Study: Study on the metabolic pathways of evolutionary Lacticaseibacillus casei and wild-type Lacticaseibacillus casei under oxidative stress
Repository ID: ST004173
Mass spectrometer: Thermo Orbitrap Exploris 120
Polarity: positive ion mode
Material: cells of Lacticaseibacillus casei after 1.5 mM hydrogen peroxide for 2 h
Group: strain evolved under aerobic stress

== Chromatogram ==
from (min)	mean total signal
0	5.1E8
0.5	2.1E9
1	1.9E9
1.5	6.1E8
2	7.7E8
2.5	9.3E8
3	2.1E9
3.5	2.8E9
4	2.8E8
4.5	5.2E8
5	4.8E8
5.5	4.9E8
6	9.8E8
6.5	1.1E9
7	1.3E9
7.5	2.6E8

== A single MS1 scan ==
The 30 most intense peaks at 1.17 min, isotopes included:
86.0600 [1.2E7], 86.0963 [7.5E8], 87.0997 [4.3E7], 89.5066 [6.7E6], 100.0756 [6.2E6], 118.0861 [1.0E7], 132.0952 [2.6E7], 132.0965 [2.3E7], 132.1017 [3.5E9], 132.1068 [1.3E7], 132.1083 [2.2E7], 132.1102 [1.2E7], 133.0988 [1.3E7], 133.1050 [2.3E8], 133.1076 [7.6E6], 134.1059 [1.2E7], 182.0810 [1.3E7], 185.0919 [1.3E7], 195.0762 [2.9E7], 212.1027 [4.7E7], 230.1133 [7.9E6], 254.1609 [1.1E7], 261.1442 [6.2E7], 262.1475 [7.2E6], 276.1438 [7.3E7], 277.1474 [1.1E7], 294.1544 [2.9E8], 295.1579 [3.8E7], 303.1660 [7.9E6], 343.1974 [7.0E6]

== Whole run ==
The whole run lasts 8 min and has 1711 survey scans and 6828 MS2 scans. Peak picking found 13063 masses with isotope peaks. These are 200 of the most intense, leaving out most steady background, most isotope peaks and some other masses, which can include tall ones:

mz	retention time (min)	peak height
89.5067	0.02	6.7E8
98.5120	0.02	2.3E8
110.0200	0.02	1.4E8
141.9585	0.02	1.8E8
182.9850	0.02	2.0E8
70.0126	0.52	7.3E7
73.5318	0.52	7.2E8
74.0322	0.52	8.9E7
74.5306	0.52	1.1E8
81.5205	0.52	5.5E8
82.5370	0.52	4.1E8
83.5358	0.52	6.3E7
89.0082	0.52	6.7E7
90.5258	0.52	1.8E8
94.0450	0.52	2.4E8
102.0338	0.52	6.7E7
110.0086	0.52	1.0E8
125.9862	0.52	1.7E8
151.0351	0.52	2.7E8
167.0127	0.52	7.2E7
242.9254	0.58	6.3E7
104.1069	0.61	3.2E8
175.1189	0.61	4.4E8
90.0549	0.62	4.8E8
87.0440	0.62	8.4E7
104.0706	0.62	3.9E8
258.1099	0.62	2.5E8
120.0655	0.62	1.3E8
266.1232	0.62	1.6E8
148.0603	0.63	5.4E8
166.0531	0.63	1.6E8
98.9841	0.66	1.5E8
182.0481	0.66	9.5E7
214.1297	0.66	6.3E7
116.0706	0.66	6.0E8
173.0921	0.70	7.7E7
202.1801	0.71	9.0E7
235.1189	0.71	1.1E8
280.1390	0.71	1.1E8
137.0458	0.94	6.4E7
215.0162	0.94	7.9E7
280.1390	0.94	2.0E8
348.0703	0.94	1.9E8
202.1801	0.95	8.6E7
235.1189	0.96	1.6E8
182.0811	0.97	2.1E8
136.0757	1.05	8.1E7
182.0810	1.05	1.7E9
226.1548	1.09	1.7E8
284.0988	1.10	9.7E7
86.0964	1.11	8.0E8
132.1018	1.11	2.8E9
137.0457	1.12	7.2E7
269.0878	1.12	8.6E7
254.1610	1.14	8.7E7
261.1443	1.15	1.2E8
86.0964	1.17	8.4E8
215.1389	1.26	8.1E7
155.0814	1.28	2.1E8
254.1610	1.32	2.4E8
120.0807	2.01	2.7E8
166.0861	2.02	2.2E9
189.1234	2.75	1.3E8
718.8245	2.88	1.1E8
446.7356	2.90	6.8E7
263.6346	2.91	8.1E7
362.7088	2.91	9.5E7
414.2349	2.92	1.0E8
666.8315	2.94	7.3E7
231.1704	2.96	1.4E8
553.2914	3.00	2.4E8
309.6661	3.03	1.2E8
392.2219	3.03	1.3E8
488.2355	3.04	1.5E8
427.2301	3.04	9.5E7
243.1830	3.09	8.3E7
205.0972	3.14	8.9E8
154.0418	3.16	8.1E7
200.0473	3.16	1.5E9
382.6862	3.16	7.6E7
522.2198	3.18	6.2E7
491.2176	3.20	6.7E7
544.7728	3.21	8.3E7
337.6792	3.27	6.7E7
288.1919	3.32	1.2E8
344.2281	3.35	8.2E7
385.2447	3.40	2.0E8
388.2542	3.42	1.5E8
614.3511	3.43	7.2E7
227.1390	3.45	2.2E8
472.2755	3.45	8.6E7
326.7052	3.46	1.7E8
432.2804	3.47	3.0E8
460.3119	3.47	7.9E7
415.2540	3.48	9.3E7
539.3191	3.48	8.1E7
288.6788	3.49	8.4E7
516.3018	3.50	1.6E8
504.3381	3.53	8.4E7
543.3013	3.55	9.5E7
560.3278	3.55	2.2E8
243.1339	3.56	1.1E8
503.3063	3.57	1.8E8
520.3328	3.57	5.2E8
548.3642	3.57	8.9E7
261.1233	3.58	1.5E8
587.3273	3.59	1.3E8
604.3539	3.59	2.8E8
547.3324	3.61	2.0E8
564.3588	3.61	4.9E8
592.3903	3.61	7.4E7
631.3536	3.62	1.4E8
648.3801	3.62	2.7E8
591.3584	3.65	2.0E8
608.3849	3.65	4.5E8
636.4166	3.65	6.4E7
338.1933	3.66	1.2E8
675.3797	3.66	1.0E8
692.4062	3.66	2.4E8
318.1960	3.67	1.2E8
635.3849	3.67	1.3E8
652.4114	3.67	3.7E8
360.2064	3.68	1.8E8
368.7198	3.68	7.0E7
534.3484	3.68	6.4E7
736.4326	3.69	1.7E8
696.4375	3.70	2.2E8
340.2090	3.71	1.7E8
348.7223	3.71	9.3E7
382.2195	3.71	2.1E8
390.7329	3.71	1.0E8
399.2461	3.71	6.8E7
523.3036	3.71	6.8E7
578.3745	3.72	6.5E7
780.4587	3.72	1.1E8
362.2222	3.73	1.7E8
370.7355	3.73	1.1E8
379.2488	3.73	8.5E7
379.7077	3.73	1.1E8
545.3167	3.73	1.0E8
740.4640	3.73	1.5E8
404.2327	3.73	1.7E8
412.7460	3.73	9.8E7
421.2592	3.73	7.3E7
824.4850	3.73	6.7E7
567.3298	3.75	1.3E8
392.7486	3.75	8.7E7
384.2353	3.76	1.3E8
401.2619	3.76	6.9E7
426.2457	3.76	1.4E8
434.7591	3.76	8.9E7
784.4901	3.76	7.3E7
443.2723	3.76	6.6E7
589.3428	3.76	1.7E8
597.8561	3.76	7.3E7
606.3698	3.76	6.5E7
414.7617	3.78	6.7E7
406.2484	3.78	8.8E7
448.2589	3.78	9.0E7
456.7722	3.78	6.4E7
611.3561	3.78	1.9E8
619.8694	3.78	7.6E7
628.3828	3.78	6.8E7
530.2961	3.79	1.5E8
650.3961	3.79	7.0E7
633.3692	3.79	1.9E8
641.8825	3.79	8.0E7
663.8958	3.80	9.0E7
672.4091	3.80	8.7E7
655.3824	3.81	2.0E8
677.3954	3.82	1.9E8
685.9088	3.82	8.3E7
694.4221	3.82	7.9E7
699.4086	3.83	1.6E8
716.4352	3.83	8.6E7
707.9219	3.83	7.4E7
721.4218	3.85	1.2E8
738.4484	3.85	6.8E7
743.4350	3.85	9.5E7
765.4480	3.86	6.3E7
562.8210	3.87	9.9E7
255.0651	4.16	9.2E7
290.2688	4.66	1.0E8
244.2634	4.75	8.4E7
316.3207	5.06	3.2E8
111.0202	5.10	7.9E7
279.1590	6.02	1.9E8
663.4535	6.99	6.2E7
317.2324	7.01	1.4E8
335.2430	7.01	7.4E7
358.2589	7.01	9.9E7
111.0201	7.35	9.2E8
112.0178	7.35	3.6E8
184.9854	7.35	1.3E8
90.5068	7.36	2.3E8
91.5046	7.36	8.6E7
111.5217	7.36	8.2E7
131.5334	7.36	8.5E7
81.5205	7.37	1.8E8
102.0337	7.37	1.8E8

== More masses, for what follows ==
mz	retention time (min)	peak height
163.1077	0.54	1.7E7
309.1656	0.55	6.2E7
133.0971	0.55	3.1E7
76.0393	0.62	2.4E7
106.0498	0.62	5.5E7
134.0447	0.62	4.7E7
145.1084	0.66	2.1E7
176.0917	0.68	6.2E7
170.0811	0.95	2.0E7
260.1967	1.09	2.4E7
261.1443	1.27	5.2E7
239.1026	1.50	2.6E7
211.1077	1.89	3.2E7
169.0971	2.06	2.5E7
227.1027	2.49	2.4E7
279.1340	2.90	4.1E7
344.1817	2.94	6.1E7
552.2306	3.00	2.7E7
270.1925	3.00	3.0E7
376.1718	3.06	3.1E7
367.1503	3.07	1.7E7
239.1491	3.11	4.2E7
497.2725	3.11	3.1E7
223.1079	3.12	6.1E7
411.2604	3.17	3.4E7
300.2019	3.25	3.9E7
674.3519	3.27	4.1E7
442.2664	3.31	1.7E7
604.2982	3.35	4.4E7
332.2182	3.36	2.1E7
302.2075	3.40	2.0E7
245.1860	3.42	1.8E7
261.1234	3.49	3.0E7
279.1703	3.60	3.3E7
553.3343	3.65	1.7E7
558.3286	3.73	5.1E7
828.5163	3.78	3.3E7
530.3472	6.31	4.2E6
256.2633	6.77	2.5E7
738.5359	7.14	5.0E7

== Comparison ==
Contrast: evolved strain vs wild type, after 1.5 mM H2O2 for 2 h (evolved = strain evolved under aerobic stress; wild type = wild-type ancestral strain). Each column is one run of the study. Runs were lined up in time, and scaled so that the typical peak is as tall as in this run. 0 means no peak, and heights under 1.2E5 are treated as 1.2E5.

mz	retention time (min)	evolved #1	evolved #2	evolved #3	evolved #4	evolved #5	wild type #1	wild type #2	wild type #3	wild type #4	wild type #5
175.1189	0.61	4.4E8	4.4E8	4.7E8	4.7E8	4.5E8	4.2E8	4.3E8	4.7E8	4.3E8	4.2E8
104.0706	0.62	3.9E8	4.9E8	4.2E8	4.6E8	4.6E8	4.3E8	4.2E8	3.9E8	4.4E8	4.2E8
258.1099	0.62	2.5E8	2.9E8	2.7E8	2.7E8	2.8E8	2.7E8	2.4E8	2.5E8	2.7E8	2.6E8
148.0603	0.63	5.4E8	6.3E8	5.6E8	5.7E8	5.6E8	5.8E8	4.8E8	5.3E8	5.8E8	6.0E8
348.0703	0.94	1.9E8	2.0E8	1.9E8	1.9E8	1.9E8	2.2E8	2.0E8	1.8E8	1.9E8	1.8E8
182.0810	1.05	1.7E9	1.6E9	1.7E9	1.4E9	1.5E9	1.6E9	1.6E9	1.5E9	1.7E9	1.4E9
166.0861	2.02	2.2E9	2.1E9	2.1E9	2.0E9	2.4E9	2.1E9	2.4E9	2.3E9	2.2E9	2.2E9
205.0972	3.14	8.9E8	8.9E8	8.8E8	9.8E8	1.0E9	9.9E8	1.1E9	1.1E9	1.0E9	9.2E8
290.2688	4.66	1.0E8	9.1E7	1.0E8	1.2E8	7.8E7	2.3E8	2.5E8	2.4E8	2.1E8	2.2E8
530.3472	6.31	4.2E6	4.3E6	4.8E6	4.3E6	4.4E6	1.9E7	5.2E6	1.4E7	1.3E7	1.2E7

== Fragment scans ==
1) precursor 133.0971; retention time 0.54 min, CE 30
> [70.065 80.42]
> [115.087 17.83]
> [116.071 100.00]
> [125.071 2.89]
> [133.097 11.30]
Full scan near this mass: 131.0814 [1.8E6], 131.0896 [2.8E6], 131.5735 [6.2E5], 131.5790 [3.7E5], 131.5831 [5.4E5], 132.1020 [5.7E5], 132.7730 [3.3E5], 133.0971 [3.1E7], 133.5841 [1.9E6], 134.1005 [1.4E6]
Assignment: Likely Ornithine, NCCCC(N)C(=O)O (C5H12N2O2, [M+H]+). Likely class: Carboxylic acids and derivatives.
Assigned peaks:
- 133.097 C5H13N2O2+ (precursor)
- 116.071 C5H10NO2+ loss of NH3
- 115.087 C5H11N2O+ loss of H2O
- 70.065 C4H8N+ loss of CH5NO2
Possible structures for C5H12N2O2 [M+H]+ (probability):
- Ornithine, NCCCC(N)C(=O)O (0.82)
- something else (0.18)

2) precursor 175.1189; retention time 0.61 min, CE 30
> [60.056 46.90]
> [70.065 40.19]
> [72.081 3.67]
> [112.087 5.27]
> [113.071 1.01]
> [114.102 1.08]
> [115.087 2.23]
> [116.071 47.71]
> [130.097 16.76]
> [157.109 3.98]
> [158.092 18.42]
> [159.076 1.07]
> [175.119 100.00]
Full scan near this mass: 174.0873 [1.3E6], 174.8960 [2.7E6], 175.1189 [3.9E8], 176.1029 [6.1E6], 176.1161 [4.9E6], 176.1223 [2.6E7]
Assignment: Neutral formula C6H14N4O2 ([M+H]+); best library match Arginine, SMILES C(CCNC(=N)N)C(N)C(=O)O.
Assigned peaks:
- 175.119 C6H15N4O2+ (precursor)
- 158.092 C6H12N3O2+ loss of NH3
- 157.109 C6H13N4O+ loss of H2O
- 130.097 C5H12N3O+ loss of CH3NO
- 116.071 C5H10NO2+ (*CCCC(N)C(=O)O)
- 115.087 C5H11N2O+ loss of CH4N2O
- 114.102 C5H12N3+ loss of CH3NO2
- 113.071 C5H9N2O+ loss of CH6N2O
- 112.087 C5H10N3+ loss of CH5NO2
- 72.081 C4H10N+
- 70.065 C4H8N+

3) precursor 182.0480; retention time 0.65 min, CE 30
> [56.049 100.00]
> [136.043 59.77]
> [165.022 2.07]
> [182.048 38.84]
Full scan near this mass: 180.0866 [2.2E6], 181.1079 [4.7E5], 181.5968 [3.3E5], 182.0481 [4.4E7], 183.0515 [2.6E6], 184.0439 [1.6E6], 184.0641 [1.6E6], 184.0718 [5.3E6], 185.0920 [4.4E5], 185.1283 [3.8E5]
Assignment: Likely methionine sulfone, CS(=O)(=O)CCC(N)C(=O)O (C5H11NO4S, [M+H]+). Likely class: Carboxylic acids and derivatives.
Assigned peaks:
- 182.048 C5H12NO4S+ (precursor)
- 136.043 C4H10NO2S+ loss of CH2O2
- 56.049 C3H6N+
Possible structures for C5H11NO4S [M+H]+ (probability):
- methionine sulfone, CS(=O)(=O)CCC(N)C(=O)O (0.86)
- something else (0.14)

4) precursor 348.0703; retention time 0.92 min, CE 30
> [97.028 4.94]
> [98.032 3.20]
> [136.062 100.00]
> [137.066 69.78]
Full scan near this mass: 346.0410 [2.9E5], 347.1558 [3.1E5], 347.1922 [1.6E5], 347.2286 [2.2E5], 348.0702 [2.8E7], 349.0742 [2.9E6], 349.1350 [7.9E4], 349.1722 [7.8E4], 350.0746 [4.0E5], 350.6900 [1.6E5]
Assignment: Likely adenosine 5'-monophosphate, Nc1ncnc2c1ncn2C1OC(COP(=O)(O)O)C(O)C1O or a close isomer (C10H14N5O7P, [M+H]+). Likely class: Purine nucleotides.
Assigned peaks:
- 136.062 C5H6N5+
- 97.028 C5H5O2+
Possible structures for C10H14N5O7P [M+H]+ (probability):
- adenosine 5'-monophosphate, Nc1ncnc2c1ncn2C1OC(COP(=O)(O)O)C(O)C1O (0.27)
- 2'-Adenylic acid, Nc1ncnc2c1ncn2C1OC(CO)C(O)C1OP(=O)(O)O (0.08)
- 3'-AMP, Nc1ncnc2c1ncn2C1OC(CO)C(OP(=O)(O)O)C1O (0.04)
- Alpha-adenosine monophosphate, Nc1ncnc2ncn(C3OC(COP(=O)(O)O)C(O)C3O)c12 (0.03)
- 7-(5-O-phosphono-ribofuranosyl)-7H-purin-2-amine, N=c1nc2ncn(C3OC(COP(=O)(O)O)C(O)C3O)c2c[nH]1 (0.03)
- something else (0.55)

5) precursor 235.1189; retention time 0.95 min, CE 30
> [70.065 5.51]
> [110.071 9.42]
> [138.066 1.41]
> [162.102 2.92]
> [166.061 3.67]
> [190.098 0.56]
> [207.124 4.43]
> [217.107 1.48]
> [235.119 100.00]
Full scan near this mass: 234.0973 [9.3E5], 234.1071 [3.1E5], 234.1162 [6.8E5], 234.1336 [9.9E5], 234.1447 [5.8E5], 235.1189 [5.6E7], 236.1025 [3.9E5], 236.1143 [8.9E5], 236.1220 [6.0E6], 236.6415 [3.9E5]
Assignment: Putatively Cyclo(his-pro) (C11H14N4O2, [M+H]+): O=C1NC(Cc2cnc[nH]2)C(=O)N2CCCC12 No standard was run, so an isomer is possible.
Assigned peaks:
- 235.119 C11H15N4O2+ (precursor)
- 207.124 C10H15N4O+ loss of CO
- 190.098 C10H12N3O+ loss of CH3NO
- 166.061 C7H8N3O2+ loss of C4H7N
- 162.102 C9H12N3+ loss of C2H3NO2
- 138.066 C6H8N3O+ loss of C5H7NO
- 110.071 C5H8N3+ histidine immonium
- 70.065 C4H8N+ pyrrolinium (proline/pyrrolidine immonium)

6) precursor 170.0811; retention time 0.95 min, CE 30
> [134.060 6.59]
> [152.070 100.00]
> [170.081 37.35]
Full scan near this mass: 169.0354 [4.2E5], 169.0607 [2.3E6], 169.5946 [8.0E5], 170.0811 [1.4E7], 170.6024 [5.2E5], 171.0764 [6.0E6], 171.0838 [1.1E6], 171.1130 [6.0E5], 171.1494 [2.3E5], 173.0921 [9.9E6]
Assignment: pyridoxine, Cc1ncc(CO)c(CO)c1O; C8H11NO3, [M+H]+. No standard was run. Likely class: Pyridines and derivatives.
Assigned peaks:
- 170.081 C8H12NO3+ (precursor)
- 152.070 C8H10NO2+ loss of H2O
- 134.060 C8H8NO+ loss of 2 H2O
Possible structures for C8H11NO3 [M+H]+ (probability):
- pyridoxine, Cc1ncc(CO)c(CO)c1O (0.90)
- something else (0.10)

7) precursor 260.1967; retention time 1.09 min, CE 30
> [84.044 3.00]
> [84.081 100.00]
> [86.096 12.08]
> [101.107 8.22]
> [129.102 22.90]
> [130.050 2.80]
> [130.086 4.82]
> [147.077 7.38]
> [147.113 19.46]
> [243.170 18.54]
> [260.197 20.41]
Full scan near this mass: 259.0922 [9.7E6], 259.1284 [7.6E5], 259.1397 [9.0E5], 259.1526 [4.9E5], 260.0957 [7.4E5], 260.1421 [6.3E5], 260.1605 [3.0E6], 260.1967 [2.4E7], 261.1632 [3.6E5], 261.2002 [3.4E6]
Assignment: Tentatively H-Lys-Leu-OH, CC(C)CC(NC(=O)C(N)CCCCN)C(=O)O or a related isomer (C12H25N3O3, [M+H]+). Likely class: Carboxylic acids and derivatives.
Assigned peaks:
- 260.197 C12H26N3O3+ (precursor)
- 243.170 C12H23N2O3+ loss of NH3
- 147.113 C6H15N2O2+
- 147.077 C5H11N2O3+
- 130.086 C6H12NO2+
- 129.102 C6H13N2O+
- 101.107 C5H13N2+
- 86.096 C5H12N+
- 84.081 C5H10N+

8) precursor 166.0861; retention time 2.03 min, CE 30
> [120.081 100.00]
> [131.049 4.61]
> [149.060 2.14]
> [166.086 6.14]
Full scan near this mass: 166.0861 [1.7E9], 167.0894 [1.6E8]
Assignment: [M+H]+ of Phenylalanine (C9H11NO2); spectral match. NC(Cc1ccccc1)C(=O)O.
Assigned peaks:
- 166.086 C9H12NO2+ (precursor)
- 149.060 C9H9O2+ loss of NH3
- 131.049 C9H7O+ loss of H2O + NH3
- 120.081 C8H10N+ loss of CH2O2

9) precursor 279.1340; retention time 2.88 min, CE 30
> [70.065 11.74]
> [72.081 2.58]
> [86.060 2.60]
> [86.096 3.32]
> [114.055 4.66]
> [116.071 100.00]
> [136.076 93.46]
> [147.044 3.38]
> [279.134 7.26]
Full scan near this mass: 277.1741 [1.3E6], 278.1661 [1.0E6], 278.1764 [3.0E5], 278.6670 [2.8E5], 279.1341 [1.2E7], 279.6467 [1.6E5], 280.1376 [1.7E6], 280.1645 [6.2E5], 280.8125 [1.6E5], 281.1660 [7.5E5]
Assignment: C14H18N2O4, seen as [M+H]+. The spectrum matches tyrosyl-proline, NC(Cc1ccc(O)cc1)C(=O)N1CCCC1C(=O)O (MSI level 2).
Assigned peaks:
- 279.134 C14H19N2O4+ (precursor)
- 147.044 C9H7O2+
- 136.076 C8H10NO+ tyrosine immonium
- 116.071 C5H10NO2+ (*N1CCCC1C(=O)O)
- 114.055 C5H8NO2+ (*N1CCCC1C(=O)O)
- 86.096 C5H12N+
- 72.081 C4H10N+
- 70.065 C4H8N+ pyrrolinium (proline/pyrrolidine immonium)

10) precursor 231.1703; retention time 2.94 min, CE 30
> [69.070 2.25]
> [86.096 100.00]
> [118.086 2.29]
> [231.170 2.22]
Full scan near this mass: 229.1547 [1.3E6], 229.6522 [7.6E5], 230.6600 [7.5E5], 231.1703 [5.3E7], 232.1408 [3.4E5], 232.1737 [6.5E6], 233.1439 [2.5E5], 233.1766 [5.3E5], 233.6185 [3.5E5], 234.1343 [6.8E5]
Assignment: Tentatively H-Ile-Val-OH, CCC(C)C(N)C(=O)NC(C(=O)O)C(C)C or a related isomer (C11H22N2O3, [M+H]+). Likely class: Carboxylic acids and derivatives.
Assigned peaks:
- 231.170 C11H23N2O3+ (precursor)
- 86.096 C5H12N+

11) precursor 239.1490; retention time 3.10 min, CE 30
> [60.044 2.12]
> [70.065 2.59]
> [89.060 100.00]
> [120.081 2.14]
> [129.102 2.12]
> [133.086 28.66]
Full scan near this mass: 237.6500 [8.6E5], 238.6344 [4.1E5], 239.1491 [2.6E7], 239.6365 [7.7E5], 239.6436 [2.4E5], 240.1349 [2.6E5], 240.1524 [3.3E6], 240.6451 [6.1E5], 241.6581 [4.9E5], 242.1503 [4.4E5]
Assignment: Likely pentaethylene glycol, OCCOCCOCCOCCOCCO (C10H22O6, [M+H]+).
Assigned peaks:
- 133.086 C6H13O3+ (*CCOCCOCCO)
- 89.060 C4H9O2+ (*CCOCCO)
Possible structures for C10H22O6 [M+H]+ (probability):
- pentaethylene glycol, OCCOCCOCCOCCOCCO (0.89)
- something else (0.11)

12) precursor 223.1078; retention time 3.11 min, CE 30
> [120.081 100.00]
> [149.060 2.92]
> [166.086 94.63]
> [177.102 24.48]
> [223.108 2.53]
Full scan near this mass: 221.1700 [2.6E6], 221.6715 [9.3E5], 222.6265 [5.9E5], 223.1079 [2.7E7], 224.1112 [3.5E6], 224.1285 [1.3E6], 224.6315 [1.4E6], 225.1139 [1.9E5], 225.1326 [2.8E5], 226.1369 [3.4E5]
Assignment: C11H14N2O3, seen as [M+H]+. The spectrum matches Glycyl-L-phenylalanine, NCC(=O)NC(Cc1ccccc1)C(=O)O (MSI level 2).
Assigned peaks:
- 223.108 C11H15N2O3+ (precursor)
- 177.102 C10H13N2O+ loss of CH2O2
- 166.086 C9H12NO2+ (*NC(Cc1ccccc1)C(=O)O)
- 149.060 C9H9O2+ (*C(Cc1ccccc1)C(=O)O)
- 120.081 C8H10N+ phenylalanine immonium

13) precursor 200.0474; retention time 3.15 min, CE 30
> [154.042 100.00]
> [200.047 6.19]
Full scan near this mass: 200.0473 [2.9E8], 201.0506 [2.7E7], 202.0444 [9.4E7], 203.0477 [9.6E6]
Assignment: Tentatively Fenclonine, NC(Cc1ccc(Cl)cc1)C(=O)O (C9H10ClNO2, [M+H]+). Likely class: Carboxylic acids and derivatives.
Assigned peaks:
- 200.047 C9H11ClNO2+ (precursor)
- 154.042 C8H9ClN+ loss of CH2O2
Possible structures for C9H10ClNO2 [M+H]+ (probability):
- Fenclonine, NC(Cc1ccc(Cl)cc1)C(=O)O (0.55)
- 2-Chloro-phenylalanine, NC(Cc1ccccc1Cl)C(=O)O (0.14)
- 3-chloro-phenylalanine, NC(Cc1cccc(Cl)c1)C(=O)O (0.09)
- something else (0.22)

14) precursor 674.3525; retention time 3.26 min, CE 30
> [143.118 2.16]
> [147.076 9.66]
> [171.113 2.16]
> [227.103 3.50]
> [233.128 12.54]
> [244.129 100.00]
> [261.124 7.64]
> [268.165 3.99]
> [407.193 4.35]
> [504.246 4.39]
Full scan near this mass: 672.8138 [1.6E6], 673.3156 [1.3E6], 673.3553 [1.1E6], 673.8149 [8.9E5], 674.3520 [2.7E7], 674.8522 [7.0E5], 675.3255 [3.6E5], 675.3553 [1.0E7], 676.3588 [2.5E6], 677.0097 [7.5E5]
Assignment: Tentatively CC(N)C(=O)NC(C(=O)N1CCCC1C(=O)NC(Cc1ccc(O)cc1)C(=O)N1CCCC1C(=O)NC(CCC(N)=O)C(=O)O)C(C)C or a related isomer (C32H47N7O9, [M+H]+).
Assigned peaks:
- 504.246 C24H34N5O7+
- 407.193 C19H27N4O6+
- 261.124 C14H17N2O3+
- 244.129 C10H18N3O4+
- 233.128 C13H17N2O2+
- 147.076 C5H11N2O3+

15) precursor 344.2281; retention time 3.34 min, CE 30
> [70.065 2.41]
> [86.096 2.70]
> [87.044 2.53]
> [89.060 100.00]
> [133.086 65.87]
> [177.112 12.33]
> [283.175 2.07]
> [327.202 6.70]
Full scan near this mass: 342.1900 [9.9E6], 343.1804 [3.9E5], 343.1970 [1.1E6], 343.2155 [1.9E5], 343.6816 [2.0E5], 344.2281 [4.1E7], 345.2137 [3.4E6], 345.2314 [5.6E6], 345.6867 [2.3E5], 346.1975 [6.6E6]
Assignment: heptaethylene glycol, OCCOCCOCCOCCOCCOCCOCCO; C14H30O8, [M+NH4]+. No standard was run. Likely class: Organooxygen compounds.
Assigned peaks:
- 327.202 C14H31O8+ loss of NH3
- 177.112 C8H17O4+ (*CCOCCOCCOCCO)
- 133.086 C6H13O3+ (*CCOCCOCCO)
- 89.060 C4H9O2+ (*CCOCCO)
Possible structures for C14H30O8 [M+NH4]+ (probability):
- heptaethylene glycol, OCCOCCOCCOCCOCCOCCOCCO (0.96)
- something else (0.04)

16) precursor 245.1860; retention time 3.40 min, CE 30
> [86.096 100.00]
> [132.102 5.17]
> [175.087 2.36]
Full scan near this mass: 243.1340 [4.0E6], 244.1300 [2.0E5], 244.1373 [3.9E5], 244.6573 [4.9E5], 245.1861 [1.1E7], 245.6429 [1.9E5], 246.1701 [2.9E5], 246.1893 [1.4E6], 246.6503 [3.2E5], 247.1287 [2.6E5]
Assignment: Tentatively Leucylleucine, CC(C)CC(N)C(=O)NC(CC(C)C)C(=O)O or a related isomer (C12H24N2O3, [M+H]+). Likely class: Carboxylic acids and derivatives.
Assigned peaks:
- 132.102 C6H14NO2+
- 86.096 C5H12N+

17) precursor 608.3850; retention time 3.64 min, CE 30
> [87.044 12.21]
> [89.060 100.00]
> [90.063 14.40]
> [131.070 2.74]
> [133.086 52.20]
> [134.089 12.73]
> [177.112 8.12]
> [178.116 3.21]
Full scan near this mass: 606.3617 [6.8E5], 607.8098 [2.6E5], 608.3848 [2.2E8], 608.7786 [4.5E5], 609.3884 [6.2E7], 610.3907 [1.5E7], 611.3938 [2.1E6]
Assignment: C26H54O14, [M+NH4]+: HO-PEG13-OH or an isomer (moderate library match). OCCOCCOCCOCCOCCOCCOCCOCCOCCOCCOCCOCCOCCO.
Assigned peaks:
- 177.112 C8H17O4+
- 133.086 C6H13O3+
- 89.060 C4H9O2+
- 87.044 C4H7O2+

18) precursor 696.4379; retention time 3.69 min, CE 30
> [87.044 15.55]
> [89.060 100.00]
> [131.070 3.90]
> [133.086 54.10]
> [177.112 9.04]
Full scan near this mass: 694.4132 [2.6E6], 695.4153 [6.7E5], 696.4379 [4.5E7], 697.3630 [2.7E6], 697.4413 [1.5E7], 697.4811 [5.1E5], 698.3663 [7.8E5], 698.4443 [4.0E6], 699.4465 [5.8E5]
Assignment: Likely HO-PEG15-OH, OCCOCCOCCOCCOCCOCCOCCOCCOCCOCCOCCOCCOCCOCCOCCO (C30H62O16, [M+NH4]+). Likely class: Organooxygen compounds.
Assigned peaks:
- 177.112 C8H17O4+ (*CCOCCOCCOCCO)
- 133.086 C6H13O3+ (*CCOCCOCCO)
- 89.060 C4H9O2+ (*CCOCCO)
- 87.044 C4H7O2+
Possible structures for C30H62O16 [M+NH4]+ (probability):
- HO-PEG15-OH, OCCOCCOCCOCCOCCOCCOCCOCCOCCOCCOCCOCCOCCOCCOCCO (0.89)
- something else (0.11)

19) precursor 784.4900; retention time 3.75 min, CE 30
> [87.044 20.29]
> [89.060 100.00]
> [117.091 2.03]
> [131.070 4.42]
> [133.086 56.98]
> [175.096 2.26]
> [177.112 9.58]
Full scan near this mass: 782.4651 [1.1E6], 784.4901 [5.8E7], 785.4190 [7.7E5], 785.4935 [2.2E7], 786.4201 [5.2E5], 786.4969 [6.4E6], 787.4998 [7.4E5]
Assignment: Likely HO-PEG17-OH, OCCOCCOCCOCCOCCOCCOCCOCCOCCOCCOCCOCCOCCOCCOCCOCCOCCO (C34H70O18, [M+NH4]+). Likely class: Organooxygen compounds.
Assigned peaks:
- 177.112 C8H17O4+ (*CCOCCOCCOCCO)
- 133.086 C6H13O3+ (*CCOCCOCCO)
- 131.070 C6H11O3+
- 89.060 C4H9O2+ (*CCOCCO)
- 87.044 C4H7O2+
Possible structures for C34H70O18 [M+NH4]+ (probability):
- HO-PEG17-OH, OCCOCCOCCOCCOCCOCCOCCOCCOCCOCCOCCOCCOCCOCCOCCOCCOCCO (0.87)
- something else (0.13)

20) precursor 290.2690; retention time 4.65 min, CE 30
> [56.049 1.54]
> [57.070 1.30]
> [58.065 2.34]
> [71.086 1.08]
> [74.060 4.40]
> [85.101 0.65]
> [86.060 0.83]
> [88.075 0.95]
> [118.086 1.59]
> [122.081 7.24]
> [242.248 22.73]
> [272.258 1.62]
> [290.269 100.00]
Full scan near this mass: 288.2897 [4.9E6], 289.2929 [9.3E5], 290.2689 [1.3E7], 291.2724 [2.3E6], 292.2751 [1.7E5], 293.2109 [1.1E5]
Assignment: Ion C16H36NO3+, likely [M+H]+ of C16H35NO3; structure open.
Assigned peaks:
- 290.269 C16H36NO3+ (precursor)
- 272.258 C16H34NO2+ loss of H2O
- 242.248 C15H32NO+ loss of CH4O2
- 122.081 C4H12NO3+
- 118.086 C5H12NO2+
- 88.075 C4H10NO+
- 74.060 C3H8NO+
- 71.086 C5H11+
- 58.065 C3H8N+
- 57.070 C4H9+
- 56.049 C3H6N+
Possible structures for C16H35NO3 [M+H]+ (probability):
- N,N-bis(2-hydroxyethyl)dodecan-1-amine oxide, CCCCCCCCCCCC[N+]([O-])(CCO)CCO (0.49)
- something else (0.51)

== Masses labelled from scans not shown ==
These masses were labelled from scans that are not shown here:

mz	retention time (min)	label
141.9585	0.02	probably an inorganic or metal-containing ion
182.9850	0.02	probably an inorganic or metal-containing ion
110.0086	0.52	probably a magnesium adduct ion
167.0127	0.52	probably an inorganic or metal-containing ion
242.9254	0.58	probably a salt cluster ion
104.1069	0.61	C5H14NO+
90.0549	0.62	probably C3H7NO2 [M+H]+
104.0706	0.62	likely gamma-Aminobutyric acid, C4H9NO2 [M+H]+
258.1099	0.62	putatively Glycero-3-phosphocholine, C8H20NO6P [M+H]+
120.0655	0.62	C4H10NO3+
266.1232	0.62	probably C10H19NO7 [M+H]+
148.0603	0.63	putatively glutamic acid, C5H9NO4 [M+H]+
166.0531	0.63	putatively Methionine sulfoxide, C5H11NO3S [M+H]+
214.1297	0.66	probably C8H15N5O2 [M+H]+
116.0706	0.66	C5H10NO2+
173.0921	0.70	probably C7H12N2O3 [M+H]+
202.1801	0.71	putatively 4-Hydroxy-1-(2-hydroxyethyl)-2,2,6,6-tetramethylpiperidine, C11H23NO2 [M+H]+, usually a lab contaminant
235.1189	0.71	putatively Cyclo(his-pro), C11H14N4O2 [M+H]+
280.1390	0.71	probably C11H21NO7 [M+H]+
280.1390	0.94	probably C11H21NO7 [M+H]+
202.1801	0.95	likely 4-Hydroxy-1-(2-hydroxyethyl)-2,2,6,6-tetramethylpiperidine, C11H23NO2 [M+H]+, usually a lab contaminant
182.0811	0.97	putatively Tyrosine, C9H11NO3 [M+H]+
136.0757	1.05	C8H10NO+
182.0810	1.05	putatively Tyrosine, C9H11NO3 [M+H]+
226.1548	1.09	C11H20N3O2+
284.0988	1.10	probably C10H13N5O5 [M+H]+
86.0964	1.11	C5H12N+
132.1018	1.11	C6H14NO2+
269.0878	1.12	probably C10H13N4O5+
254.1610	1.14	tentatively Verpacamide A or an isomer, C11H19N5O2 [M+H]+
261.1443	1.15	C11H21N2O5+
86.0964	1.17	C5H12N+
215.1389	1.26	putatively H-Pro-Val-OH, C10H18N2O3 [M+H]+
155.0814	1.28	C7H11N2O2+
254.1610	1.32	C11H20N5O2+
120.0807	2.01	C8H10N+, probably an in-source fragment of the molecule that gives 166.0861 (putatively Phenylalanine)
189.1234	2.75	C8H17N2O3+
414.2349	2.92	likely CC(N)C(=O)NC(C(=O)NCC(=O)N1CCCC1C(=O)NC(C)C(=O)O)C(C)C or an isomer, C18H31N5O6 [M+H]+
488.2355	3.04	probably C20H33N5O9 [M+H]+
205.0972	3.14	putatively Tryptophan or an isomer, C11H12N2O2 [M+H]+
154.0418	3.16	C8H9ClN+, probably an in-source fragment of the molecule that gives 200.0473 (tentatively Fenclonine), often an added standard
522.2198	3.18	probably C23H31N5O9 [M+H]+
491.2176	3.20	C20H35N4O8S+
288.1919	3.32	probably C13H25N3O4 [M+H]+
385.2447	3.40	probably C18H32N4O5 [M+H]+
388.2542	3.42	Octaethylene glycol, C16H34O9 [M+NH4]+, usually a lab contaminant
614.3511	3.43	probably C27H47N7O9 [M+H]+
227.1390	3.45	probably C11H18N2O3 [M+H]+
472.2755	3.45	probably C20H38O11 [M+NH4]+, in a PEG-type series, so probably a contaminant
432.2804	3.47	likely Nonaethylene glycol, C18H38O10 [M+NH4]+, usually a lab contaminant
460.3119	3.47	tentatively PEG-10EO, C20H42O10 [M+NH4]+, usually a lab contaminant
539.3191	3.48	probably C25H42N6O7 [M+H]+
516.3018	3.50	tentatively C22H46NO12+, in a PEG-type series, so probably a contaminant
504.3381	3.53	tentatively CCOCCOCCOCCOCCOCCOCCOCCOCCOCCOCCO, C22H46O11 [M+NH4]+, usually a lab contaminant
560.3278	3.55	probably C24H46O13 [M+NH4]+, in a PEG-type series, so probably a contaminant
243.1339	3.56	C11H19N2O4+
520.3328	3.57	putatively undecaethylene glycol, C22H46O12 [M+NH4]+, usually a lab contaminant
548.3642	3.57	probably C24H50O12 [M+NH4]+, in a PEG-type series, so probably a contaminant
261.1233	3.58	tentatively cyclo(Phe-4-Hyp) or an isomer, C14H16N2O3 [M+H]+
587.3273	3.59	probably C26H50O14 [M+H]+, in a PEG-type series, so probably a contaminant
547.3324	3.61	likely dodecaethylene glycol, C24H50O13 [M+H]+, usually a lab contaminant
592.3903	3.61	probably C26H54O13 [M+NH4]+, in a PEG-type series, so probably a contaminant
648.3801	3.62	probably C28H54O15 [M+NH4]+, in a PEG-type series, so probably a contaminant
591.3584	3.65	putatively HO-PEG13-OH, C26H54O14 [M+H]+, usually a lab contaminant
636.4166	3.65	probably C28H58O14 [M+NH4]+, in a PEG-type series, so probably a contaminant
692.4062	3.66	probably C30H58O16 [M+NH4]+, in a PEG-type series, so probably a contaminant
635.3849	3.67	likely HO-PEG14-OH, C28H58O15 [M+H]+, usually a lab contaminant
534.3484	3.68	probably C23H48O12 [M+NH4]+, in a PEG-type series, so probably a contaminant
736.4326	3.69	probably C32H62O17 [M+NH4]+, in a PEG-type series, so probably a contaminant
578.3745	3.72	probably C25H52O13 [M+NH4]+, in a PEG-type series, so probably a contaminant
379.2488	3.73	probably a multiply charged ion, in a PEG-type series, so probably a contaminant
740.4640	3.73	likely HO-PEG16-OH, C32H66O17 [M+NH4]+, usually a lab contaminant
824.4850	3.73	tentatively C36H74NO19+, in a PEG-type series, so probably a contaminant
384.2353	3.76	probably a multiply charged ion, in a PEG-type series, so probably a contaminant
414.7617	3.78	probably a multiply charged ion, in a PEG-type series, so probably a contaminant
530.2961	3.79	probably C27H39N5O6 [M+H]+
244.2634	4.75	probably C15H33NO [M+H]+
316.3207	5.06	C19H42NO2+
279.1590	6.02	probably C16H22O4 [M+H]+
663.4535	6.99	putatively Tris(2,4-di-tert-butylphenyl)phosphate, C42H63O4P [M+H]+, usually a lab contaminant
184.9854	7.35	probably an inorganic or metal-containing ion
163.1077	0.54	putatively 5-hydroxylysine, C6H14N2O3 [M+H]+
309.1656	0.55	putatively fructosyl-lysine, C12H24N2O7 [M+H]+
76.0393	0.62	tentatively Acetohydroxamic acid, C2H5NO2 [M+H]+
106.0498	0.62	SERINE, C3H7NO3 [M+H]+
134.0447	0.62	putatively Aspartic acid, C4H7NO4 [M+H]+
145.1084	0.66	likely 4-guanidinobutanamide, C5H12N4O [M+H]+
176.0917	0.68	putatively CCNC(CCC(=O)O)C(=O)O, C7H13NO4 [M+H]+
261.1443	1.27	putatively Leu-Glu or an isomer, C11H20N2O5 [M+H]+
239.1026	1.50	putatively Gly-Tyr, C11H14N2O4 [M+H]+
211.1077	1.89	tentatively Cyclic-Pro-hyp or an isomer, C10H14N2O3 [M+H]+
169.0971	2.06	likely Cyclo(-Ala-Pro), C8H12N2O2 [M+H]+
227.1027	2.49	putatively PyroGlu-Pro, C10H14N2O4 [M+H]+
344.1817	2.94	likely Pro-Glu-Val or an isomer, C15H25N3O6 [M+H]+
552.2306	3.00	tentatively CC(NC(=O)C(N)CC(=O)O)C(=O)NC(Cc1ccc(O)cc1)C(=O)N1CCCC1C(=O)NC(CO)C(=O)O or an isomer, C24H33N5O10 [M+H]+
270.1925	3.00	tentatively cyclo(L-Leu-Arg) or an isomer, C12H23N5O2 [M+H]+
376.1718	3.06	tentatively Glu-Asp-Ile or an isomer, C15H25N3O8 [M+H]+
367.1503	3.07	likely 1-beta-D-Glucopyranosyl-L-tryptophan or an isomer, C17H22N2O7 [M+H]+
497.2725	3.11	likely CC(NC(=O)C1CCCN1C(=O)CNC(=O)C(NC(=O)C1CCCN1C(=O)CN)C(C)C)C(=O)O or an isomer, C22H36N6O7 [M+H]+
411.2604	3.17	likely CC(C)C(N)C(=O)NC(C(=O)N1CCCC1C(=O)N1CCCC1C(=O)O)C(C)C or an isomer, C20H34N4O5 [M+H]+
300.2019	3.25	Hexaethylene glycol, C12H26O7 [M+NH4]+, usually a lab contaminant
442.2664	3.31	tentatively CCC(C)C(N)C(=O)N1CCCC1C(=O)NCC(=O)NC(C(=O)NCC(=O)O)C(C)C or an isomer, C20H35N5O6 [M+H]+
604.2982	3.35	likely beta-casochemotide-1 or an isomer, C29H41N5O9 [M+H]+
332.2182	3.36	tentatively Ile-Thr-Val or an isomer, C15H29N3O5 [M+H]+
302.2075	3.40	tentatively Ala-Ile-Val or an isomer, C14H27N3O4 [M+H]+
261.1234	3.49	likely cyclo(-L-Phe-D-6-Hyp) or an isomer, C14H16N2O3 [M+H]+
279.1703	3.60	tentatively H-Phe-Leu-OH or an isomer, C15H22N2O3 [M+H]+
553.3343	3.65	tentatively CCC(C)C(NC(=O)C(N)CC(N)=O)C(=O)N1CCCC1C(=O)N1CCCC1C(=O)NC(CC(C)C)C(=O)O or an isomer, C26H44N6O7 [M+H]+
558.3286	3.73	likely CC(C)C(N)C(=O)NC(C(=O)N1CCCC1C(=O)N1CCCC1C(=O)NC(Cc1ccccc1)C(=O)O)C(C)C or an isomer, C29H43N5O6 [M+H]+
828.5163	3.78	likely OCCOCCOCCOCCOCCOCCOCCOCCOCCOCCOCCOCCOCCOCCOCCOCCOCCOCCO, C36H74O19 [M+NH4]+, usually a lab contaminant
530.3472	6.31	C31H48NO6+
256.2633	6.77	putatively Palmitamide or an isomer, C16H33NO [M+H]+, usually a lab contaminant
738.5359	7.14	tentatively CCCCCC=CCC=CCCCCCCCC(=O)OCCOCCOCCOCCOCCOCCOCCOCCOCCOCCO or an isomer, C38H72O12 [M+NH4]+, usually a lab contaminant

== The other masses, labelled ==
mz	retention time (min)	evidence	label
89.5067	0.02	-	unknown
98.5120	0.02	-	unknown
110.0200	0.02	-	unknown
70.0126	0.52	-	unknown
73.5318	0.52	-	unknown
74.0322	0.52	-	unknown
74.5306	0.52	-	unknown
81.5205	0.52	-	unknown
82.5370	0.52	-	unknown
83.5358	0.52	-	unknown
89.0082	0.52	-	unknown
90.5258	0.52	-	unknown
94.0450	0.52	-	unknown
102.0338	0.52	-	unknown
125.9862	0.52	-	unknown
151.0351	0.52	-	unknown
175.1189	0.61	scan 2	putatively Arginine, C6H14N4O2 [M+H]+
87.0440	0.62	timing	probably [M+H-NH3]+ of the molecule that gives 104.0706 (likely gamma-Aminobutyric acid)
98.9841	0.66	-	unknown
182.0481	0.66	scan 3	likely methionine sulfone, C5H11NO4S [M+H]+
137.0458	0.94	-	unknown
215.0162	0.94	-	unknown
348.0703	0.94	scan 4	likely adenosine 5'-monophosphate or an isomer, C10H14N5O7P [M+H]+
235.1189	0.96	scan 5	putatively Cyclo(his-pro), C11H14N4O2 [M+H]+
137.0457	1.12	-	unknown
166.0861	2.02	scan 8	putatively Phenylalanine, C9H11NO2 [M+H]+
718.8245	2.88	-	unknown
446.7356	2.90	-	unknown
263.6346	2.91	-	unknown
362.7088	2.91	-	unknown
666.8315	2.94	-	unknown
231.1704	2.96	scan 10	tentatively H-Ile-Val-OH or an isomer, C11H22N2O3 [M+H]+
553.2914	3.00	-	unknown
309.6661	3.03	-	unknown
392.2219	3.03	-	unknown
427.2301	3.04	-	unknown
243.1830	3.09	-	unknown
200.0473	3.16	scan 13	tentatively Fenclonine, C9H10ClNO2 [M+H]+, often an added standard
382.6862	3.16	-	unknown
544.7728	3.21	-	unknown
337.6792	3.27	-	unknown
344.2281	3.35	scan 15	heptaethylene glycol, C14H30O8 [M+NH4]+, usually a lab contaminant
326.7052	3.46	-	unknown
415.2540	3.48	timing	probably [M+H]+ of the molecule that gives 432.2804 (likely Nonaethylene glycol), usually a lab contaminant
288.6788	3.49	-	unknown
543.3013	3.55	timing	probably [M+H]+ of the molecule that gives 560.3278 (C24H46O13), in a PEG-type series, so probably a contaminant
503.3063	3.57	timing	probably [M+H]+ of the molecule that gives 520.3328 (putatively undecaethylene glycol), usually a lab contaminant
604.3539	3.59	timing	probably [M+NH4]+ of the molecule that gives 587.3273 (C26H50O14), in a PEG-type series, so probably a contaminant
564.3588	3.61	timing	probably [M+NH4]+ of the molecule that gives 547.3324 (likely dodecaethylene glycol), usually a lab contaminant
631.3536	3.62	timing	probably [M+H]+ of the molecule that gives 648.3801 (C28H54O15), in a PEG-type series, so probably a contaminant
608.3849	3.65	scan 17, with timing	probably [M+NH4]+ of the molecule that gives 591.3584 (putatively HO-PEG13-OH), usually a lab contaminant
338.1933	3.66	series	likely an ethoxylated polymer, in a series 44.026 Da apart in neutral mass
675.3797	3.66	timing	probably [M+H]+ of the molecule that gives 692.4062 (C30H58O16), in a PEG-type series, so probably a contaminant
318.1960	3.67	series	likely an ethoxylated polymer, in a series 44.026 Da apart in neutral mass
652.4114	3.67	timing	probably [M+NH4]+ of the molecule that gives 635.3849 (likely HO-PEG14-OH), usually a lab contaminant
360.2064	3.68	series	likely an ethoxylated polymer, in a series 44.026 Da apart in neutral mass
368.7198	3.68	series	likely an ethoxylated polymer, in a series 44.026 Da apart in neutral mass
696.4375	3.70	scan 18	likely HO-PEG15-OH, C30H62O16 [M+NH4]+, usually a lab contaminant
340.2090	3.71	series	likely an ethoxylated polymer, in a series 44.026 Da apart in neutral mass
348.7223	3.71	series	likely an ethoxylated polymer, in a series 44.026 Da apart in neutral mass
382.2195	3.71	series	likely an ethoxylated polymer, in a series 44.026 Da apart in neutral mass
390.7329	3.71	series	likely an ethoxylated polymer, in a series 44.026 Da apart in neutral mass
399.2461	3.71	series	likely an ethoxylated polymer, in a series 44.026 Da apart in neutral mass
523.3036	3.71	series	likely an ethoxylated polymer, in a series 44.026 Da apart in neutral mass
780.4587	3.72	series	likely an ethoxylated polymer, in a series 44.026 Da apart in neutral mass
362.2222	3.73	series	likely an ethoxylated polymer, in a series 44.026 Da apart in neutral mass
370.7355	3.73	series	likely an ethoxylated polymer, in a series 44.026 Da apart in neutral mass
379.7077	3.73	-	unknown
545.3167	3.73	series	likely an ethoxylated polymer, in a series 44.026 Da apart in neutral mass
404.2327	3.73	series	likely an ethoxylated polymer, in a series 44.026 Da apart in neutral mass
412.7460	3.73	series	likely an ethoxylated polymer, in a series 44.026 Da apart in neutral mass
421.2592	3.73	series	likely an ethoxylated polymer, in a series 44.026 Da apart in neutral mass
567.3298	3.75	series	likely an ethoxylated polymer, in a series 44.026 Da apart in neutral mass
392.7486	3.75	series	likely an ethoxylated polymer, in a series 44.026 Da apart in neutral mass
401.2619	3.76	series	likely an ethoxylated polymer, in a series 44.026 Da apart in neutral mass
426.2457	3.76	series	likely an ethoxylated polymer, in a series 44.026 Da apart in neutral mass
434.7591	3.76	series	likely an ethoxylated polymer, in a series 44.026 Da apart in neutral mass
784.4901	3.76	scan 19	likely HO-PEG17-OH, C34H70O18 [M+NH4]+, usually a lab contaminant
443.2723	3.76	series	likely an ethoxylated polymer, in a series 44.026 Da apart in neutral mass
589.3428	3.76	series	likely an ethoxylated polymer, in a series 44.026 Da apart in neutral mass
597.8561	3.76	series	likely an ethoxylated polymer, in a series 44.026 Da apart in neutral mass
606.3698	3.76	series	likely an ethoxylated polymer, in a series 44.026 Da apart in neutral mass
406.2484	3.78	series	likely an ethoxylated polymer, in a series 44.026 Da apart in neutral mass
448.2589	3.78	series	likely an ethoxylated polymer, in a series 44.026 Da apart in neutral mass
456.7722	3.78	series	likely an ethoxylated polymer, in a series 44.026 Da apart in neutral mass
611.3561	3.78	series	likely an ethoxylated polymer, in a series 44.026 Da apart in neutral mass
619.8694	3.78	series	likely an ethoxylated polymer, in a series 44.026 Da apart in neutral mass
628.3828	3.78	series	likely an ethoxylated polymer, in a series 44.026 Da apart in neutral mass
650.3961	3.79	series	likely an ethoxylated polymer, in a series 44.026 Da apart in neutral mass
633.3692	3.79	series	likely an ethoxylated polymer, in a series 44.026 Da apart in neutral mass
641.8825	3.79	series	likely an ethoxylated polymer, in a series 44.026 Da apart in neutral mass
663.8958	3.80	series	likely an ethoxylated polymer, in a series 44.026 Da apart in neutral mass
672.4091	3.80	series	likely an ethoxylated polymer, in a series 44.026 Da apart in neutral mass
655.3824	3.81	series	likely an ethoxylated polymer, in a series 44.026 Da apart in neutral mass
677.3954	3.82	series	likely an ethoxylated polymer, in a series 44.026 Da apart in neutral mass
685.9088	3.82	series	likely an ethoxylated polymer, in a series 44.026 Da apart in neutral mass
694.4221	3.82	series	likely an ethoxylated polymer, in a series 44.026 Da apart in neutral mass
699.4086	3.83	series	likely an ethoxylated polymer, in a series 44.026 Da apart in neutral mass
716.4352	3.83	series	likely an ethoxylated polymer, in a series 44.026 Da apart in neutral mass
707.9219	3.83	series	likely an ethoxylated polymer, in a series 44.026 Da apart in neutral mass
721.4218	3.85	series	likely an ethoxylated polymer, in a series 44.026 Da apart in neutral mass
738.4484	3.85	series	likely an ethoxylated polymer, in a series 44.026 Da apart in neutral mass
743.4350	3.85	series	likely an ethoxylated polymer, in a series 44.026 Da apart in neutral mass
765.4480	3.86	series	likely an ethoxylated polymer, in a series 44.026 Da apart in neutral mass
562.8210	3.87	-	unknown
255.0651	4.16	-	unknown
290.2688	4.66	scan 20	probably C16H35NO3 [M+H]+
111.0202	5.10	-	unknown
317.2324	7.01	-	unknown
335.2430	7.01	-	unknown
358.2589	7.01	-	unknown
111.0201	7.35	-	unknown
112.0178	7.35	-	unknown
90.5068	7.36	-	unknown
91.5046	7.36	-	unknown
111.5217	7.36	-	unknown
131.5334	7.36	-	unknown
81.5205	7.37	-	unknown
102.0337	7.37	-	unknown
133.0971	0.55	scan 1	likely Ornithine, C5H12N2O2 [M+H]+
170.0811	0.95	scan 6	pyridoxine, C8H11NO3 [M+H]+
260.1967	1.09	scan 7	tentatively H-Lys-Leu-OH or an isomer, C12H25N3O3 [M+H]+
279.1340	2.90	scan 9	putatively tyrosyl-proline, C14H18N2O4 [M+H]+
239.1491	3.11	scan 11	likely pentaethylene glycol, C10H22O6 [M+H]+, usually a lab contaminant
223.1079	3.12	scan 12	putatively Glycyl-L-phenylalanine, C11H14N2O3 [M+H]+
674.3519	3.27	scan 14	tentatively CC(N)C(=O)NC(C(=O)N1CCCC1C(=O)NC(Cc1ccc(O)cc1)C(=O)N1CCCC1C(=O)NC(CCC(N)=O)C(=O)O)C(C)C or an isomer, C32H47N7O9 [M+H]+
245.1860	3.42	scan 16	tentatively Leucylleucine or an isomer, C12H24N2O3 [M+H]+

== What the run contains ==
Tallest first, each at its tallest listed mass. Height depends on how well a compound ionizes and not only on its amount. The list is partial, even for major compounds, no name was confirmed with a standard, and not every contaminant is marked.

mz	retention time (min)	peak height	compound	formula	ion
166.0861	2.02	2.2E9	putatively Phenylalanine	C9H11NO2	[M+H]+
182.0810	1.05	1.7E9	putatively Tyrosine	C9H11NO3	[M+H]+
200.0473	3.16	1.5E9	tentatively Fenclonine, often an added standard	C9H10ClNO2	[M+H]+
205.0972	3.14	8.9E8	putatively Tryptophan or an isomer	C11H12N2O2	[M+H]+
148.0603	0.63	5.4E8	putatively glutamic acid	C5H9NO4	[M+H]+
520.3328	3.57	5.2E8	putatively undecaethylene glycol, usually a lab contaminant	C22H46O12	[M+NH4]+
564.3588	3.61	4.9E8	likely dodecaethylene glycol, usually a lab contaminant	C24H50O13	probably [M+NH4]+
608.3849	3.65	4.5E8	putatively HO-PEG13-OH, usually a lab contaminant	C26H54O14	probably [M+NH4]+
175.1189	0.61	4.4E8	putatively Arginine	C6H14N4O2	[M+H]+
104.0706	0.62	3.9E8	likely gamma-Aminobutyric acid	C4H9NO2	[M+H]+
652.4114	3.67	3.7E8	likely HO-PEG14-OH, usually a lab contaminant	C28H58O15	probably [M+NH4]+
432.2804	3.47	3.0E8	likely Nonaethylene glycol, usually a lab contaminant	C18H38O10	[M+NH4]+
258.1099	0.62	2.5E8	putatively Glycero-3-phosphocholine	C8H20NO6P	[M+H]+
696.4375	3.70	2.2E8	likely HO-PEG15-OH, usually a lab contaminant	C30H62O16	[M+NH4]+
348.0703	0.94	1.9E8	likely adenosine 5'-monophosphate or an isomer	C10H14N5O7P	[M+H]+
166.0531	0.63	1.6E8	putatively Methionine sulfoxide	C5H11NO3S	[M+H]+
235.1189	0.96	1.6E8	putatively Cyclo(his-pro)	C11H14N4O2	[M+H]+
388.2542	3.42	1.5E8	Octaethylene glycol, usually a lab contaminant	C16H34O9	[M+NH4]+
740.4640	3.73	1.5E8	likely HO-PEG16-OH, usually a lab contaminant	C32H66O17	[M+NH4]+
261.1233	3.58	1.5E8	tentatively cyclo(Phe-4-Hyp) or an isomer	C14H16N2O3	[M+H]+
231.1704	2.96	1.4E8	tentatively H-Ile-Val-OH or an isomer	C11H22N2O3	[M+H]+
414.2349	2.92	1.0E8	likely CC(N)C(=O)NC(C(=O)NCC(=O)N1CCCC1C(=O)NC(C)C(=O)O)C(C)C or an isomer	C18H31N5O6	[M+H]+
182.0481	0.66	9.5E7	likely methionine sulfone	C5H11NO4S	[M+H]+
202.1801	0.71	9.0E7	putatively 4-Hydroxy-1-(2-hydroxyethyl)-2,2,6,6-tetramethylpiperidine, usually a lab contaminant	C11H23NO2	[M+H]+
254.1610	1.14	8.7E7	tentatively Verpacamide A or an isomer	C11H19N5O2	[M+H]+
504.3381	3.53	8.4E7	tentatively CCOCCOCCOCCOCCOCCOCCOCCOCCOCCOCCO, usually a lab contaminant	C22H46O11	[M+NH4]+
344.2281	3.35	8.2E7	heptaethylene glycol, usually a lab contaminant	C14H30O8	[M+NH4]+
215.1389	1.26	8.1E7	putatively H-Pro-Val-OH	C10H18N2O3	[M+H]+
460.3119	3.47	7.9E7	tentatively PEG-10EO, usually a lab contaminant	C20H42O10	[M+NH4]+
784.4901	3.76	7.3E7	likely HO-PEG17-OH, usually a lab contaminant	C34H70O18	[M+NH4]+
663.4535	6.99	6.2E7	putatively Tris(2,4-di-tert-butylphenyl)phosphate, usually a lab contaminant	C42H63O4P	[M+H]+
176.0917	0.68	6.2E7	putatively CCNC(CCC(=O)O)C(=O)O	C7H13NO4	[M+H]+
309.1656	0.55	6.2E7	putatively fructosyl-lysine	C12H24N2O7	[M+H]+
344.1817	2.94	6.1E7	likely Pro-Glu-Val or an isomer	C15H25N3O6	[M+H]+
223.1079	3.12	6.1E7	putatively Glycyl-L-phenylalanine	C11H14N2O3	[M+H]+
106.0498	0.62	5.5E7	SERINE	C3H7NO3	[M+H]+
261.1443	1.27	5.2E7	putatively Leu-Glu or an isomer	C11H20N2O5	[M+H]+
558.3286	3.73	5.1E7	likely CC(C)C(N)C(=O)NC(C(=O)N1CCCC1C(=O)N1CCCC1C(=O)NC(Cc1ccccc1)C(=O)O)C(C)C or an isomer	C29H43N5O6	[M+H]+
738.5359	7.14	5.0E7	tentatively CCCCCC=CCC=CCCCCCCCC(=O)OCCOCCOCCOCCOCCOCCOCCOCCOCCOCCO or an isomer, usually a lab contaminant	C38H72O12	[M+NH4]+
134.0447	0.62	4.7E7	putatively Aspartic acid	C4H7NO4	[M+H]+
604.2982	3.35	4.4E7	likely beta-casochemotide-1 or an isomer	C29H41N5O9	[M+H]+
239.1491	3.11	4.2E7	likely pentaethylene glycol, usually a lab contaminant	C10H22O6	[M+H]+
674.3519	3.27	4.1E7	tentatively CC(N)C(=O)NC(C(=O)N1CCCC1C(=O)NC(Cc1ccc(O)cc1)C(=O)N1CCCC1C(=O)NC(CCC(N)=O)C(=O)O)C(C)C or an isomer	C32H47N7O9	[M+H]+
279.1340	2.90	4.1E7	putatively tyrosyl-proline	C14H18N2O4	[M+H]+
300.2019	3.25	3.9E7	Hexaethylene glycol, usually a lab contaminant	C12H26O7	[M+NH4]+
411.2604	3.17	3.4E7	likely CC(C)C(N)C(=O)NC(C(=O)N1CCCC1C(=O)N1CCCC1C(=O)O)C(C)C or an isomer	C20H34N4O5	[M+H]+
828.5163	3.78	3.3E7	likely OCCOCCOCCOCCOCCOCCOCCOCCOCCOCCOCCOCCOCCOCCOCCOCCOCCOCCO, usually a lab contaminant	C36H74O19	[M+NH4]+
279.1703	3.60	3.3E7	tentatively H-Phe-Leu-OH or an isomer	C15H22N2O3	[M+H]+
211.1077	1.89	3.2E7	tentatively Cyclic-Pro-hyp or an isomer	C10H14N2O3	[M+H]+
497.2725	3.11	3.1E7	likely CC(NC(=O)C1CCCN1C(=O)CNC(=O)C(NC(=O)C1CCCN1C(=O)CN)C(C)C)C(=O)O or an isomer	C22H36N6O7	[M+H]+
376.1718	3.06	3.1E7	tentatively Glu-Asp-Ile or an isomer	C15H25N3O8	[M+H]+
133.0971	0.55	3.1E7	likely Ornithine	C5H12N2O2	[M+H]+
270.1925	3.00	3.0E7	tentatively cyclo(L-Leu-Arg) or an isomer	C12H23N5O2	[M+H]+
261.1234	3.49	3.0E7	likely cyclo(-L-Phe-D-6-Hyp) or an isomer	C14H16N2O3	[M+H]+
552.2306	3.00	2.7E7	tentatively CC(NC(=O)C(N)CC(=O)O)C(=O)NC(Cc1ccc(O)cc1)C(=O)N1CCCC1C(=O)NC(CO)C(=O)O or an isomer	C24H33N5O10	[M+H]+
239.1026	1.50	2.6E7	putatively Gly-Tyr	C11H14N2O4	[M+H]+
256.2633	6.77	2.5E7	putatively Palmitamide or an isomer, usually a lab contaminant	C16H33NO	[M+H]+
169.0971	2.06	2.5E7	likely Cyclo(-Ala-Pro)	C8H12N2O2	[M+H]+
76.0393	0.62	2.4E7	tentatively Acetohydroxamic acid	C2H5NO2	[M+H]+
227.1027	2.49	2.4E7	putatively PyroGlu-Pro	C10H14N2O4	[M+H]+
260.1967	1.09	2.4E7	tentatively H-Lys-Leu-OH or an isomer	C12H25N3O3	[M+H]+
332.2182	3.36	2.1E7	tentatively Ile-Thr-Val or an isomer	C15H29N3O5	[M+H]+
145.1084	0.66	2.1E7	likely 4-guanidinobutanamide	C5H12N4O	[M+H]+
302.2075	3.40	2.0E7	tentatively Ala-Ile-Val or an isomer	C14H27N3O4	[M+H]+
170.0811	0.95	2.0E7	pyridoxine	C8H11NO3	[M+H]+
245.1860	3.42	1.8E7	tentatively Leucylleucine or an isomer	C12H24N2O3	[M+H]+
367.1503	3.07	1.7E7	likely 1-beta-D-Glucopyranosyl-L-tryptophan or an isomer	C17H22N2O7	[M+H]+
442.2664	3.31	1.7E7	tentatively CCC(C)C(N)C(=O)N1CCCC1C(=O)NCC(=O)NC(C(=O)NCC(=O)O)C(C)C or an isomer	C20H35N5O6	[M+H]+
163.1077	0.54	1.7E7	putatively 5-hydroxylysine	C6H14N2O3	[M+H]+
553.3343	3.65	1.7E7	tentatively CCC(C)C(NC(=O)C(N)CC(N)=O)C(=O)N1CCCC1C(=O)N1CCCC1C(=O)NC(CC(C)C)C(=O)O or an isomer	C26H44N6O7	[M+H]+

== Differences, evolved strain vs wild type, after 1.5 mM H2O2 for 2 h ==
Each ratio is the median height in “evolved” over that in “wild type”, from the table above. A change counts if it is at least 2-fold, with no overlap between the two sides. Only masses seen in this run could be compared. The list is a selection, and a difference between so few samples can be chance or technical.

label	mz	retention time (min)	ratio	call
likely gamma-Aminobutyric acid, C4H9NO2 [M+H]+	104.0706	0.62	1.1	no clear difference
putatively Arginine, C6H14N4O2 [M+H]+	175.1189	0.61	1	no clear difference
putatively Glycero-3-phosphocholine, C8H20NO6P [M+H]+	258.1099	0.62	1	no clear difference
putatively Tyrosine, C9H11NO3 [M+H]+	182.0810	1.05	1	no clear difference
likely adenosine 5'-monophosphate or an isomer, C10H14N5O7P [M+H]+	348.0703	0.94	1	no clear difference
putatively glutamic acid, C5H9NO4 [M+H]+	148.0603	0.63	0.97	no clear difference
putatively Phenylalanine, C9H11NO2 [M+H]+	166.0861	2.02	0.95	no clear difference
putatively Tryptophan or an isomer, C11H12N2O2 [M+H]+	205.0972	3.14	0.89	no clear difference
probably C16H35NO3 [M+H]+	290.2688	4.66	0.43	down in evolved
C31H48NO6+	530.3472	6.31	0.33	down in evolved